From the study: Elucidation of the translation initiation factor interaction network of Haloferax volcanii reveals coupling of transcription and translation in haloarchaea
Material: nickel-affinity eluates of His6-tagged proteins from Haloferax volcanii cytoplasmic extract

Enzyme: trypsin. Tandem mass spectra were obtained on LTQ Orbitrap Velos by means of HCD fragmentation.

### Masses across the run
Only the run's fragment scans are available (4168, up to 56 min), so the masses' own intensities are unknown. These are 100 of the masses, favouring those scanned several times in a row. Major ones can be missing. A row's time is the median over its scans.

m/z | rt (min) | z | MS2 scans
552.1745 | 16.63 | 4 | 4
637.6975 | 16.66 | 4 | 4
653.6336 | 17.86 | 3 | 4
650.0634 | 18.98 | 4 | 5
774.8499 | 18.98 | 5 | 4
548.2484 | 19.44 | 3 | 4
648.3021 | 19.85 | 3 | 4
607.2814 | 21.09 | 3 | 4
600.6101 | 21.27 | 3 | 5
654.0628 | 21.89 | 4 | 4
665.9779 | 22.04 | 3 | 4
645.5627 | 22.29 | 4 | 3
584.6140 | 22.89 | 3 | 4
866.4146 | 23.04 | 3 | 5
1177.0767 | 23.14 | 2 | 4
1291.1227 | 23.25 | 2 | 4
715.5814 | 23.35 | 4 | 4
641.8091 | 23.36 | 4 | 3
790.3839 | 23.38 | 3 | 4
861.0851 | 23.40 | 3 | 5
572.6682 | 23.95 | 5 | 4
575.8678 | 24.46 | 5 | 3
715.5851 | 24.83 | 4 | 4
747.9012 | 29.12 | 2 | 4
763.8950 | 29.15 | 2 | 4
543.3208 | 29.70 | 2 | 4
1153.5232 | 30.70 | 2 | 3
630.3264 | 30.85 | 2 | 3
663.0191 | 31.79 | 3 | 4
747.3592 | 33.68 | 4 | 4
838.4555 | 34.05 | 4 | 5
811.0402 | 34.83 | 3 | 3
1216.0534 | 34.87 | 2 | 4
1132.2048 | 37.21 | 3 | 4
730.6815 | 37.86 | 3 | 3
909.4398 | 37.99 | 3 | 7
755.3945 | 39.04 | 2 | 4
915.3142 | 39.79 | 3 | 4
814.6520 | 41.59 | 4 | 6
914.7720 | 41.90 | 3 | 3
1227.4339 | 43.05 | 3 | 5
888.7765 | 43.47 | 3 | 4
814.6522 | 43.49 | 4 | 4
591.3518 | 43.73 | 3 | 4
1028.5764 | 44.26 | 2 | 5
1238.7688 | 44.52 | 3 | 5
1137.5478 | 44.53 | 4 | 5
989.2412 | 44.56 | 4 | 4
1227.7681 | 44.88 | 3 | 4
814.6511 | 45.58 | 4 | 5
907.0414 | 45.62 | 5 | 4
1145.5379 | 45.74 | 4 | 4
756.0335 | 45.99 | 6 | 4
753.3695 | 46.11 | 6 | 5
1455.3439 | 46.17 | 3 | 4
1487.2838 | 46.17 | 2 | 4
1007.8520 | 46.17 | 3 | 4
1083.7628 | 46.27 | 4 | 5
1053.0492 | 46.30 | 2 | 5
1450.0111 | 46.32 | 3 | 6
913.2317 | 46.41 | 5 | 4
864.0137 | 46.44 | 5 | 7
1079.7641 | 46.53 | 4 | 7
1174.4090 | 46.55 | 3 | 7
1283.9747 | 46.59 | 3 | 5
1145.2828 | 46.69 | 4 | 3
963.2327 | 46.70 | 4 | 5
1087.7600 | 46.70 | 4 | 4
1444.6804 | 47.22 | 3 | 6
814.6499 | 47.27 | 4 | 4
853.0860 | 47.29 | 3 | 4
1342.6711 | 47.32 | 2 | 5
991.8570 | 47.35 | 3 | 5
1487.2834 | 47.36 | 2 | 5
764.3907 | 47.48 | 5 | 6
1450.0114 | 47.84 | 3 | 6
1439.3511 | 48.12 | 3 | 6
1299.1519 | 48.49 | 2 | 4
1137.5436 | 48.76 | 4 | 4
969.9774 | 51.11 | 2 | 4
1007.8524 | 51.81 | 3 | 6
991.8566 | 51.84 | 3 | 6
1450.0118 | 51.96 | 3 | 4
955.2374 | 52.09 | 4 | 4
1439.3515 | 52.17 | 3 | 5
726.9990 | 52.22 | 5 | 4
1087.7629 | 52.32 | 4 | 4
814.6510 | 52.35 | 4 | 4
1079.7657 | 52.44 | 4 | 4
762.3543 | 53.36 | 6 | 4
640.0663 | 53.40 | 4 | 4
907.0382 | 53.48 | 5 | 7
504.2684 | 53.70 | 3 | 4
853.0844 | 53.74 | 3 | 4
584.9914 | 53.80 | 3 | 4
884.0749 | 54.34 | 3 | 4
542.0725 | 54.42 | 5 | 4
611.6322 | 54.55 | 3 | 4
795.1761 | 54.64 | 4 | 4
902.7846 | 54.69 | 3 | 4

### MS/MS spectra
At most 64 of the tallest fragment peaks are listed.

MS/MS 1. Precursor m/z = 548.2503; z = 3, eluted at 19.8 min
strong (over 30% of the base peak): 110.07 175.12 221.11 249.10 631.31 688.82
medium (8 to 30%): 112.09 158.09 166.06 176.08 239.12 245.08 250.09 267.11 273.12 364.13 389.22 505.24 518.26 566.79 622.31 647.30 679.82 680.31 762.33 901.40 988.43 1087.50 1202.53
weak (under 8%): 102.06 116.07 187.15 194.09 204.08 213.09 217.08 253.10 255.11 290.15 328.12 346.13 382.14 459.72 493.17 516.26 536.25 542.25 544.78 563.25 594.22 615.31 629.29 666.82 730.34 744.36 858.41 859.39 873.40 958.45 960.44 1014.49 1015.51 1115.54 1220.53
Interpretation: EHDETLRDEEVDR (secure)
Peak identities: 688.82 = y_11(2+) | 110.07 = Imm-H | 175.12 = y_1 | 249.10 = b_2-H2O | 631.31 = y_10(2+) | 505.24 = y_12(3+) | 267.11 = b_2 | 566.79 = y_9(2+) | 364.13 = b_3-H2O | 762.33 = y_6 | 647.30 = y_5 | 389.22 = y_3 | 273.12 = y_2-NH3 | 518.26 = y_4 | 245.08 = internal DE | 622.31 = y_10-H2O(2+) | 680.31 = y_11-NH3(2+) | 239.12 = a_2 | 901.40 = y_7-NH3 | 112.09 = Imm-R-NH3 | 679.82 = y_11-H2O(2+) | 158.09 = y_1-NH3 | 253.10 = internal HD | 102.06 = a_1 | 217.08 = internal DE-CO | 516.26 = y_8(2+) | 542.25 = parent-H2O(3+) | 382.14 = b_3 | 459.72 = y_7(2+) | 1014.49 = y_8-NH3 | 346.13 = internal DET | 493.17 = b_4-H2O | 328.12 = internal DET-H2O | 290.15 = y_2 | 629.29 = y_5-H2O | 1115.54 = y_9-NH3 | 594.22 = b_5-H2O | 563.25 = b_9(2+)

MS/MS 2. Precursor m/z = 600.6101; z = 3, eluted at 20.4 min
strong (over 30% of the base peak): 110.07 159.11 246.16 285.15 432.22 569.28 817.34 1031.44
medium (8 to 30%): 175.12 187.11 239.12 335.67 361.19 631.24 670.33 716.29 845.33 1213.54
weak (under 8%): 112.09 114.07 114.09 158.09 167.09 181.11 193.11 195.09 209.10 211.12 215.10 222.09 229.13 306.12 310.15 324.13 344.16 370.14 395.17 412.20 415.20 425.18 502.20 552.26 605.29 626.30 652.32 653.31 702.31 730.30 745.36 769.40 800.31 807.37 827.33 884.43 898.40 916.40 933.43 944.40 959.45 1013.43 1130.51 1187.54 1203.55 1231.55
Interpretation: SVEDRDDVDVTHADAR (secure)
Peak identities: 246.16 = y_2 | 1031.44 = b_9 | 159.11 = a_2 | 110.07 = Imm-H | 569.28 = y_5 | 432.22 = y_4 | 817.34 = b_7 | 285.15 = y_5(2+) | 670.33 = y_6 | 187.11 = b_2 | 175.12 = y_1 | 361.19 = y_3 | 335.67 = y_6(2+) | 239.12 = internal TH | 1213.54 = y_11 | 1130.51 = b_10 | 884.43 = y_8 | 769.40 = y_7 | 1203.55 = a_11 | 229.13 = y_2-NH3 | 324.13 = internal HAD | 209.10 = internal HA | 916.40 = b_8 | 1231.55 = b_11 | 807.37 = y_14(2+) | 702.31 = b_6 | 158.09 = y_1-NH3 | 211.12 = internal TH-CO | 425.18 = internal THAD | 181.11 = internal HA-CO | 1013.43 = b_9-H2O | 552.26 = y_5-NH3 | 112.09 = Imm-R-NH3 | 502.20 = internal DRDD | 652.32 = y_6-H2O | 344.16 = y_3-NH3 | 653.31 = y_6-NH3 | 415.20 = y_4-NH3 | 310.15 = internal THA | 898.40 = b_8-H2O | 800.31 = b_7-NH3 | 215.10 = internal DV | 395.17 = internal HADA

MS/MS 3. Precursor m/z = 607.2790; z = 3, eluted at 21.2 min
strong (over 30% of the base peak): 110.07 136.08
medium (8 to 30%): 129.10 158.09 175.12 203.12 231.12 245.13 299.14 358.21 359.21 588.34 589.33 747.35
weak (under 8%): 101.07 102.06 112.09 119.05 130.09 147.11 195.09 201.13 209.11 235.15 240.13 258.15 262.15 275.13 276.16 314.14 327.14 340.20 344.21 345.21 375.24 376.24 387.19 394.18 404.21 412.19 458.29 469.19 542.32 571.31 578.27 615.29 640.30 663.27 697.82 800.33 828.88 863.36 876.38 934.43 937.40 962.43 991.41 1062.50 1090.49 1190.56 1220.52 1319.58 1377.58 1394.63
Interpretation: YYVDEDRPSYQQEK (secure)
Peak identities: 136.08 = Imm-Y | 299.14 = a_2 | 747.35 = y_12(2+) | 129.10 = y_1-H2O | 147.11 = y_1 | 697.82 = y_11(2+) | 258.15 = y_2-H2O | 130.09 = y_1-NH3 | 101.07 = Imm-Q | 112.09 = Imm-R-NH3 | 102.06 = Imm-E | 327.14 = b_2 | 1394.63 = y_11 | 387.19 = y_3-NH3 | 828.88 = y_13(2+) | 276.16 = y_2 | 1377.58 = y_11-NH3 | 640.30 = y_10(2+) | 404.21 = y_3

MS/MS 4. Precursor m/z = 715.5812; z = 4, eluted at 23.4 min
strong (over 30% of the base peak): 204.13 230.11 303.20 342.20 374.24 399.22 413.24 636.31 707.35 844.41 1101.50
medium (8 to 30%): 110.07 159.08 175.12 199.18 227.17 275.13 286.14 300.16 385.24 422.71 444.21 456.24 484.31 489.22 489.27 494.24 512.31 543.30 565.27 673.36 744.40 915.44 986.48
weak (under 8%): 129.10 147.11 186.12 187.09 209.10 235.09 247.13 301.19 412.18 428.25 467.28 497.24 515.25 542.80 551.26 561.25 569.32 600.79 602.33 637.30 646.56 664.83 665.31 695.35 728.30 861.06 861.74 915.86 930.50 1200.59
Interpretation: QSLDALESEEAELEDDAEDLPEVAGGK (uncertain)
Peak identities: 844.41 = b_8 | 204.13 = y_2 | 444.21 = b_4 | 129.10 = y_1-H2O | 147.11 = y_1 | 301.19 = a_3 | 186.12 = y_2-H2O | 497.24 = b_5-H2O | 600.79 = y_12(2+) | 1200.59 = y_12 | 515.25 = b_5

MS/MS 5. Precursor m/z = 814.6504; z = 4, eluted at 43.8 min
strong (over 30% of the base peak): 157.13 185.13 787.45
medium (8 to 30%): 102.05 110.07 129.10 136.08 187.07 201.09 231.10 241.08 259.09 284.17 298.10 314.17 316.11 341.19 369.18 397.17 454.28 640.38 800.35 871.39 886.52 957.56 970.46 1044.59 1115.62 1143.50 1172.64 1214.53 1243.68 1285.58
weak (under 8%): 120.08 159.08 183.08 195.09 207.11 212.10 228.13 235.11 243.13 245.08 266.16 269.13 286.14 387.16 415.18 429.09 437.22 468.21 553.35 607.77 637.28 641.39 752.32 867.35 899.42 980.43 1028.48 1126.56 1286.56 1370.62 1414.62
Interpretation: AIEEGVAYLDAHEAVEDAEAGASAVFSVLGHK (probable)
Peak identities: 157.13 = a_2 | 185.13 = b_2 | 787.45 = y_7 | 341.19 = y_3 | 454.28 = y_4 | 316.11 = internal EEG | 1044.59 = y_10 | 886.52 = y_8 | 640.38 = y_6 | 102.05 = Imm-E | 1172.64 = y_12 | 957.56 = y_9 | 284.17 = y_2 | 129.10 = y_1-H2O | 241.08 = internal EE-H2O | 110.07 = Imm-H | 259.09 = internal EE | 314.17 = b_3 | 298.10 = internal EEG-H2O | 136.08 = Imm-Y | 187.07 = internal EG | 1243.68 = y_13 | 201.09 = internal EA | 231.10 = internal EE-CO | 1115.62 = y_11 | 195.09 = internal GH | 553.35 = y_5 | 228.13 = internal GVA | 120.08 = Imm-F | 266.16 = y_2-H2O | 159.08 = internal AS | 415.18 = internal EEGV | 437.22 = internal LDAH | 235.11 = internal AY | 207.11 = internal AY-CO | 243.13 = internal IE | 286.14 = internal EGV | 245.08 = internal ED | 183.08 = internal EA-H2O

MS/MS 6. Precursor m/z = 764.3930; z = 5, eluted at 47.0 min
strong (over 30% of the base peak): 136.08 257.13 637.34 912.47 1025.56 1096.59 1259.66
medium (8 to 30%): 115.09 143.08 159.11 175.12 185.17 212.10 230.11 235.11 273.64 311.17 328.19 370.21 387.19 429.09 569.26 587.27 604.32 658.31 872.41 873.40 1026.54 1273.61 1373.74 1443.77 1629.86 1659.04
Interpretation: AASVEEAVDIAASLDAETAYVIGGAAIYALFQPHLDR (probable)
Peak identities: 637.34 = y_5 | 136.08 = Imm-Y | 1096.59 = y_9 | 1259.66 = y_10 | 912.47 = y_7 | 257.13 = internal GGAA | 1025.56 = y_8 | 658.31 = b_7 | 235.11 = internal AY | 212.10 = b_3-H2O | 569.26 = b_6-H2O | 143.08 = b_2 | 230.11 = b_3 | 1443.77 = y_12 | 175.12 = y_1 | 587.27 = b_6 | 872.41 = b_9 | 115.09 = a_2 | 387.19 = internal ASVE | 328.19 = internal VDI | 311.17 = b_4-H2O

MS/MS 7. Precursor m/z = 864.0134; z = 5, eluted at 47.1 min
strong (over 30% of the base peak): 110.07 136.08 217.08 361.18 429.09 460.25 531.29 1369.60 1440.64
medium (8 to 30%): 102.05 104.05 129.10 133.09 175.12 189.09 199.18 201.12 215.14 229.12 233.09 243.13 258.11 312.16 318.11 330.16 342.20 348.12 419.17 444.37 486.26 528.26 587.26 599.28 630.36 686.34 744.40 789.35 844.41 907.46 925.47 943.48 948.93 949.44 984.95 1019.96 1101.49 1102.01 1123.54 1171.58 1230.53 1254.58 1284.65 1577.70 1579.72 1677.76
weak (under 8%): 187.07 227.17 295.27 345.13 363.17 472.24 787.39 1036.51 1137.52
Interpretation: LESEQVTGVLDLILSEMADAYAAGYVHADMSEYNVAVGER (secure)
Peak identities: 136.08 = Imm-Y | 531.29 = y_5 | 217.08 = internal ES | 460.25 = y_4 | 1440.64 = y_13 | 1369.60 = y_12 | 361.18 = y_3 | 110.07 = Imm-H | 1577.70 = y_14 | 789.35 = y_14(2+) | 1171.58 = b_11 | 744.40 = y_7 | 318.11 = internal MAD | 630.36 = y_6 | 943.48 = b_9 | 229.12 = internal LD | 175.12 = y_1 | 686.34 = b_6 | 844.41 = b_8 | 312.16 = b_3-H2O | 104.05 = Imm-M | 1284.65 = b_12 | 215.14 = a_2 | 1254.58 = y_11 | 342.20 = internal LDL | 907.46 = y_8 | 258.11 = internal EQ | 201.12 = internal VT | 949.44 = y_17(2+) iso1 | 1123.54 = y_10 | 1019.96 = y_19(2+) | 243.13 = b_2 | 587.26 = b_5 | 102.05 = Imm-E | 330.16 = b_3 | 1101.49 = y_20(2+) | 189.09 = internal ES-CO | 948.93 = y_17(2+) | 348.12 = internal SEM | 199.18 = internal LI-CO | 925.47 = b_9-H2O | 1036.51 = y_9 | 787.39 = b_7 | 227.17 = internal LI | 187.07 = internal AD | 363.17 = internal YAAG

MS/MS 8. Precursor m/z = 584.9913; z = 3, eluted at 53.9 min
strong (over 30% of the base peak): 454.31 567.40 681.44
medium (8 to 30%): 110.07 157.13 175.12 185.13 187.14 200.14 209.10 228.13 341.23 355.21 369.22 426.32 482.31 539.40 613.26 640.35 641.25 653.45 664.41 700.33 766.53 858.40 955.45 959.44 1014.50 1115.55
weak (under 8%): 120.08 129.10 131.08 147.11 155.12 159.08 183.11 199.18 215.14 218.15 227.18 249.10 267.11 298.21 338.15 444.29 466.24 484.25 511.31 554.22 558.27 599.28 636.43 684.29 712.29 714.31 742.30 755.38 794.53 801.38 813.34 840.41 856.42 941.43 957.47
Interpretation: LALLNITGTTDEHAKR (secure)
Peak identities: 185.13 = b_2 | 110.07 = Imm-H | 1115.55 = y_10 | 1014.50 = y_9 | 175.12 = y_1 | 157.13 = a_2 | 640.35 = y_5 | 511.31 = y_4 | 755.38 = y_6 | 856.42 = y_7 | 298.21 = b_3 | 558.27 = y_10(2+) | 466.24 = internal EHAK | 338.15 = internal EHA | 957.47 = y_8

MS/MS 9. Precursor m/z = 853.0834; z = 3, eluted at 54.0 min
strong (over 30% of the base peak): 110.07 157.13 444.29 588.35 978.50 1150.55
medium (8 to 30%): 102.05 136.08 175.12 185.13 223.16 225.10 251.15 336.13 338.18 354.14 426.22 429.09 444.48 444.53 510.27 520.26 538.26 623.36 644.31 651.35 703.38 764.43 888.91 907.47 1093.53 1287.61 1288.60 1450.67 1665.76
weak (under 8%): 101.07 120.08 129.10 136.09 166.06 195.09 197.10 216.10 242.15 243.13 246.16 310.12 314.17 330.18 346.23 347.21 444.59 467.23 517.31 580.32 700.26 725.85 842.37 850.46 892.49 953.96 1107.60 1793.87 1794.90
Interpretation: ALESHLLQSQYHGDAGFDAAVTAR (secure)
Peak identities: 110.07 = Imm-H | 1150.55 = y_12 | 588.35 = y_6 | 978.50 = y_10 | 157.13 = a_2 | 185.13 = b_2 | 136.08 = Imm-Y | 175.12 = y_1 | 651.35 = b_6 | 1287.61 = y_13 | 907.47 = y_9 | 510.27 = a_5 | 225.10 = internal SH | 1093.53 = y_11 | 538.26 = b_5 | 644.31 = y_13(2+) | 703.38 = y_7 | 1450.67 = y_14 | 764.43 = b_7 | 336.13 = internal ESH-H2O | 338.18 = internal SHL | 354.14 = internal ESH | 623.36 = a_6 | 520.26 = b_5-H2O | 251.15 = internal HL | 223.16 = internal HL-CO | 888.91 = y_17-NH3(2+) | 102.05 = Imm-E | 1665.76 = y_16 | 246.16 = y_2 | 850.46 = y_8 | 953.96 = y_18(2+) | 242.15 = internal LQ | 347.21 = y_3 | 120.08 = Imm-F | 892.49 = b_8 | 310.12 = internal HGD | 197.10 = internal SH-CO | 216.10 = internal QS | 330.18 = y_3-NH3 | 517.31 = y_5 | 314.17 = b_3 | 467.23 = internal LESH | 195.09 = internal HG | 1107.60 = b_10 | 243.13 = internal LE | 101.07 = Imm-Q

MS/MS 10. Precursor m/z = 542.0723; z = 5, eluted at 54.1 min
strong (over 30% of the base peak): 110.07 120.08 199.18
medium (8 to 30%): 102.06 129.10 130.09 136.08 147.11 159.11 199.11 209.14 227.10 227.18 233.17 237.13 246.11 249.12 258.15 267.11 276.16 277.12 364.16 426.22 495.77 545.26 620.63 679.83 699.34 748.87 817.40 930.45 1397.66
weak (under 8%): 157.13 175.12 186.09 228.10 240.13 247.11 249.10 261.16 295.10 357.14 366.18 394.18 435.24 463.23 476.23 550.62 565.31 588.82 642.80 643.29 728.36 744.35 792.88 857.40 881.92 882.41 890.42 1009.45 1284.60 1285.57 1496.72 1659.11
Interpretation: LLFETGSVPEHVIEQHREEAEEK (secure)
Peak identities: 120.08 = Imm-F | 199.18 = a_2 | 110.07 = Imm-H | 227.18 = b_2 | 364.16 = internal PEH | 620.63 = y_15(3+) | 930.45 = y_15(2+) | 817.40 = y_13(2+) | 748.87 = y_12(2+) | 699.34 = y_11(2+) | 147.11 = y_1 | 277.12 = internal FE | 249.12 = internal FE-CO | 129.10 = y_1-H2O | 1397.66 = y_11 | 102.06 = Imm-E | 130.09 = y_1-NH3 | 199.11 = internal PE-CO | 246.11 = internal TGS | 209.14 = internal HV-CO | 237.13 = internal HV | 276.16 = y_2 | 258.15 = y_2-H2O | 545.26 = y_13(3+) | 227.10 = internal PE | 233.17 = internal LF-CO | 267.11 = internal EH | 463.23 = internal VPEH | 1284.60 = y_10 | 642.80 = y_10(2+) | 249.10 = internal EH-H2O | 228.10 = internal TGS-H2O | 476.23 = y_4 | 261.16 = internal LF | 881.92 = y_14(2+) | 890.42 = y_7 | 1496.72 = y_12 | 366.18 = internal EHV

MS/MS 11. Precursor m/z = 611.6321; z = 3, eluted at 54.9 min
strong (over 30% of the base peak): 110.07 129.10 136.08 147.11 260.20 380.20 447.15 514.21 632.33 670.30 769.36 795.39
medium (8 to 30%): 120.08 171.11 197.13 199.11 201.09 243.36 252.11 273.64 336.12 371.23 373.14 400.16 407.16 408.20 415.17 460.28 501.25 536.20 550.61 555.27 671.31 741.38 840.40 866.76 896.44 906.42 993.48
Interpretation: GVNHFDVAPTYGDAELK (secure)
Peak identities: 670.30 = b_6 | 136.08 = Imm-Y | 769.36 = b_7 | 129.10 = a_2 | 147.11 = y_1 | 632.33 = y_6 | 795.39 = y_7 | 110.07 = Imm-H | 260.20 = y_2 | 514.21 = internal NHFD | 380.20 = a_4 | 171.11 = internal VA | 555.27 = b_5 | 408.20 = b_4 | 252.11 = internal NH | 741.38 = a_7 | 199.11 = internal PT | 336.12 = internal YGD | 373.14 = internal GDAE | 840.40 = b_8 | 371.23 = y_3-H2O | 896.44 = y_8 | 201.09 = internal AE | 460.28 = y_4 | 120.08 = Imm-F | 400.16 = internal HFD | 407.16 = internal YGDA

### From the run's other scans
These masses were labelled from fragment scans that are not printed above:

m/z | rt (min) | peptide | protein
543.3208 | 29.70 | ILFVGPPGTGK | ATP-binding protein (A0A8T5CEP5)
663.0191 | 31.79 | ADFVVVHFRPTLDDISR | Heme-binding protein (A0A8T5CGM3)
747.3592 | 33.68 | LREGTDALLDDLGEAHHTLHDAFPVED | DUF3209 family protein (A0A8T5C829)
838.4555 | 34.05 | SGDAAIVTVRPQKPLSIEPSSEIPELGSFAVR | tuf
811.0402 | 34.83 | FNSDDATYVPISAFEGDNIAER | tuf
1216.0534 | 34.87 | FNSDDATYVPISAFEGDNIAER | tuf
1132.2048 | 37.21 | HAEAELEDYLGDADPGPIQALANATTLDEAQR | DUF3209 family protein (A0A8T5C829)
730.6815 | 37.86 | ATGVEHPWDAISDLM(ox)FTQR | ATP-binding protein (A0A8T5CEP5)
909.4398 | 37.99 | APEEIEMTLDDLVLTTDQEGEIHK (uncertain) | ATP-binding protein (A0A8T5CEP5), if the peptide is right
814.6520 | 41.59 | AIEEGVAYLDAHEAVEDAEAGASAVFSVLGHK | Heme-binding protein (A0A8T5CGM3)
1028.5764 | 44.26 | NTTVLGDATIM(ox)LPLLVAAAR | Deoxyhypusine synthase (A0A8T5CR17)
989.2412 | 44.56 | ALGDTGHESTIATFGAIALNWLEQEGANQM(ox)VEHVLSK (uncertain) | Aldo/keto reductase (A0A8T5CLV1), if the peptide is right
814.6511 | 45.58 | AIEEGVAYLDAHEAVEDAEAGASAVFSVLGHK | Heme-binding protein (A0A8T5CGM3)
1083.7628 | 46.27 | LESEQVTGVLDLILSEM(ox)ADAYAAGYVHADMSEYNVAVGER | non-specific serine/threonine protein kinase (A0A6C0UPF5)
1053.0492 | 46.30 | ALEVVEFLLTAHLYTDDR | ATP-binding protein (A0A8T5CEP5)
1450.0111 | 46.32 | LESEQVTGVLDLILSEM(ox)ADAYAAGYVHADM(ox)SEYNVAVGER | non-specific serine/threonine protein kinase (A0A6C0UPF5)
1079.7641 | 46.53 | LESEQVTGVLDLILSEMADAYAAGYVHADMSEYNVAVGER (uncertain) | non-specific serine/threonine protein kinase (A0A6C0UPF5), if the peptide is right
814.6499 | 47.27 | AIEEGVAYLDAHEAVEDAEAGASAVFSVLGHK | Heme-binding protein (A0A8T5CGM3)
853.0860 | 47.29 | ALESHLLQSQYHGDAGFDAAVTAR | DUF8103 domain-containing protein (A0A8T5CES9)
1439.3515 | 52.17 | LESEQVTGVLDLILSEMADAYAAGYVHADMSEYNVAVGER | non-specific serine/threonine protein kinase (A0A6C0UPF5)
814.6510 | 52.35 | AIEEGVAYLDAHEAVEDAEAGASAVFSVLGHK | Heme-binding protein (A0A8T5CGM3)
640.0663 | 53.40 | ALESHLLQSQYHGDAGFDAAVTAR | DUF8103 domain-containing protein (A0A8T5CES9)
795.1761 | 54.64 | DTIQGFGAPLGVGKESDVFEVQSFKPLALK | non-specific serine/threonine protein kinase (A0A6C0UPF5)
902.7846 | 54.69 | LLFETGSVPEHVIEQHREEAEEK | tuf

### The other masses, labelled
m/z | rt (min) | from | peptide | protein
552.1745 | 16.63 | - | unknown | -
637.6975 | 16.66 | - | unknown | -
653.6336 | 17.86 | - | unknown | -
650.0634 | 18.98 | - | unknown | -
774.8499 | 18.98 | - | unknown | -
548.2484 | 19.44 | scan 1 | EHDETLRDEEVDR | Deoxyhypusine synthase (A0A8T5CR17)
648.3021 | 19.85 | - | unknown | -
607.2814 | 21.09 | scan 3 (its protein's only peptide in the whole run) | YYVDEDRPSYQQEK | 2-ketoglutarate ferredoxin oxidoreductase subunit beta (A0A6C0UZH6) (rests on one peptide)
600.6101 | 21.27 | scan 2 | SVEDRDDVDVTHADAR | ATP-binding protein (A0A8T5CEP5)
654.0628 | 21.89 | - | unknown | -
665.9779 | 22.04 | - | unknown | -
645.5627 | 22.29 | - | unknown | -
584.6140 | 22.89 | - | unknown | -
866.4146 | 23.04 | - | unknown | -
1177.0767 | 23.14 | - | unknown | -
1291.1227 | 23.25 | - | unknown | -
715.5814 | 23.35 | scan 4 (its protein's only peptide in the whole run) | QSLDALESEEAELEDDAEDLPEVAGGK (uncertain) | AAA family ATPase (A0A8T5C815), if the peptide is right (rests on one peptide)
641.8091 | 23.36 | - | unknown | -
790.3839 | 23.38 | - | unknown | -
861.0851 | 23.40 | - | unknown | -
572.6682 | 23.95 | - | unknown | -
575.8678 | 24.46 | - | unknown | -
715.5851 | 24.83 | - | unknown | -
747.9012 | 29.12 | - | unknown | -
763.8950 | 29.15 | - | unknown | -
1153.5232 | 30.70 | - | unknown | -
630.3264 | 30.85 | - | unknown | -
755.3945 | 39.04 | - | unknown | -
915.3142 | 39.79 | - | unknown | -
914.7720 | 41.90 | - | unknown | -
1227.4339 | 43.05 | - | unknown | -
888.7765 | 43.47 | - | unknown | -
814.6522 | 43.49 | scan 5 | AIEEGVAYLDAHEAVEDAEAGASAVFSVLGHK | Heme-binding protein (A0A8T5CGM3)
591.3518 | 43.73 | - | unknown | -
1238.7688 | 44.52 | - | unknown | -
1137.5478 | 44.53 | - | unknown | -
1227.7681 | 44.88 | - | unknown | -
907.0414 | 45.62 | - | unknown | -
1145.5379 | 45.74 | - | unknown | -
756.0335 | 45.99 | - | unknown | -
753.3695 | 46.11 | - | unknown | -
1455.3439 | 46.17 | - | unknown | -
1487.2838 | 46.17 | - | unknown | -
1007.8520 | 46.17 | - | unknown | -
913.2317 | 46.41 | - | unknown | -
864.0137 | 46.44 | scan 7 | LESEQVTGVLDLILSEMADAYAAGYVHADMSEYNVAVGER | non-specific serine/threonine protein kinase (A0A6C0UPF5)
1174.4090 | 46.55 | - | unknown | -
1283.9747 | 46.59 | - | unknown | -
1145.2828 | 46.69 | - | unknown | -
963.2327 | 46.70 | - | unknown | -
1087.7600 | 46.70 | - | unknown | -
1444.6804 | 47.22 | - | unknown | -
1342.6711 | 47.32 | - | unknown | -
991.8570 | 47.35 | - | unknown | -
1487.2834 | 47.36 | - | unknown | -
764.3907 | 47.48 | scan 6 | AASVEEAVDIAASLDAETAYVIGGAAIYALFQPHLDR | hdrA
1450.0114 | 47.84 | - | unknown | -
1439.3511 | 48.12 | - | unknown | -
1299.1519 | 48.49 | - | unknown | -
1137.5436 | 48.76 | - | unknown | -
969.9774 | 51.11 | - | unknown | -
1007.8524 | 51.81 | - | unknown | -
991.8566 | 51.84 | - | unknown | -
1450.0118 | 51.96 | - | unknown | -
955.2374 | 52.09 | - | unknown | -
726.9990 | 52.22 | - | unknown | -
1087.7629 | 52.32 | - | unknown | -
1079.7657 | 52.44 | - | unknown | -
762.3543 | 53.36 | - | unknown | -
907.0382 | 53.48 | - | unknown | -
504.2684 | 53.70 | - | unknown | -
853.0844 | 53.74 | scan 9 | ALESHLLQSQYHGDAGFDAAVTAR | DUF8103 domain-containing protein (A0A8T5CES9)
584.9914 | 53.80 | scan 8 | LALLNITGTTDEHAKR | DUF3209 family protein (A0A8T5C829)
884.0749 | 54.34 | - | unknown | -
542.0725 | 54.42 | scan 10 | LLFETGSVPEHVIEQHREEAEEK | tuf
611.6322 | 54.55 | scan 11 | GVNHFDVAPTYGDAELK | Aldo/keto reductase (A0A8T5CLV1)

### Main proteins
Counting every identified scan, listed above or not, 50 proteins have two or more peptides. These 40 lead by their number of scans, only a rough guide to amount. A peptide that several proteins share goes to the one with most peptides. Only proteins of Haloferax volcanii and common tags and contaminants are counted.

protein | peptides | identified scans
Dihydrofolate reductase HdrA (hdrA, P15093) | 12 | 152
ATP-binding protein (JK351_12610, A0A8T5CEP5) | 19 | 114
Elongation factor 1-alpha (tuf, A0A6C0USX6) | 21 | 99
non-specific serine/threonine protein kinase (FQA18_04715, A0A6C0UPF5) | 4 | 97
Heme-binding protein (JK351_12795, A0A8T5CGM3) | 14 | 46
Aldo/keto reductase (JK351_04475, A0A8T5CLV1) | 10 | 33
DUF3209 family protein (GOC85_11635, A0A8T5C829) | 9 | 27
NAD(P)H-dependent oxidoreductase subunit E (JK351_03005, A0A8T5CJ66) | 9 | 20
Deoxyhypusine synthase (JK351_15705, A0A8T5CR17) | 6 | 19
GTP-binding protein (JK351_06720, A0A8T5CPA8) | 10 | 17
DUF8103 domain-containing protein (JK351_12105, A0A8T5CES9) | 2 | 16
Arginase (rocF, D4GZ04) | 7 | 14
NAD-dependent epimerase/dehydratase family protein (JK351_11940, A0A8T5C4A5) | 7 | 13
DNA gyrase subunit B (gyrB, D4GZ01) | 7 | 11
NAD(P)/FAD-dependent oxidoreductase (JK351_17155, A0A8T5C4U4) | 6 | 11
Cobyrinate a,c-diamide synthase (cbiA, A0A384L560) | 6 | 8
Putative nickel insertion protein (larC, A0A8T5C467) | 5 | 8
Tyrosine-type recombinase/integrase (FQA18_14100, A0A558G8F3) | 5 | 8
Ornithine cyclodeaminase (JK351_03835, A0A8T5BWY1) | 3 | 8
PQQ-binding-like beta-propeller repeat protein (JK351_02995, A0A8T5BY73) | 7 | 7
Zinc-dependent alcohol dehydrogenase family protein (JK351_03085, A0A8T5CX06) | 5 | 6
Molybdenum cofactor biosynthesis protein (JK351_04385, A0A8T5CVB5) | 4 | 6
Putative nickel-responsive regulator (nikR, A0A558G1C1) | 4 | 6
Thermosome subunit 1 (cct1, O30561) | 4 | 5
CBS domain-containing protein (FQA18_03875, A0A558GDP7) | 3 | 5
Lrp/AsnC family transcriptional regulator (JK351_17830, A0A8T5C575) | 3 | 5
Thermosome subunit 2 (cct2, O30560) | 4 | 4
Keratin, type I cytoskeletal 10 (KRT10, P13645, Homo sapiens), a common contaminant | 3 | 4
serine O-acetyltransferase (FQA18_17640, A0A6C0UYX3) | 3 | 4
Transcriptional regulator (FQA18_17945, A0A558FYM5) | 3 | 4
Uncharacterized protein (JK351_12400, A0A8T5CMQ5) | 2 | 4
2-oxoglutarate synthase subunit KorA (FQA18_12820, A0A558G938) | 3 | 3
Methylmalonyl Co-A mutase-associated GTPase MeaB (meaB, A0A558G8S4) | 3 | 3
Amidohydrolase (JK351_18195, A0A8T5CFY2) | 3 | 3
DNA starvation/stationary phase protection protein (FQA18_13125, A0A6C0UPM3) | 3 | 3
Large ribosomal subunit protein uL15 (rpl15, A0A6C0UYD0) | 3 | 3
DUF2437 domain-containing protein (FQA18_02805, A0A558GEA2) | 2 | 3
Helix-turn-helix domain-containing protein (FQA18_09180, A0A558GAX7) | 2 | 3
Conditioned medium-induced protein 2 (cmi2, Q8X276) | 2 | 3
DUF371 domain-containing protein (FQA18_15195, A0A6C0UPR4) | 2 | 3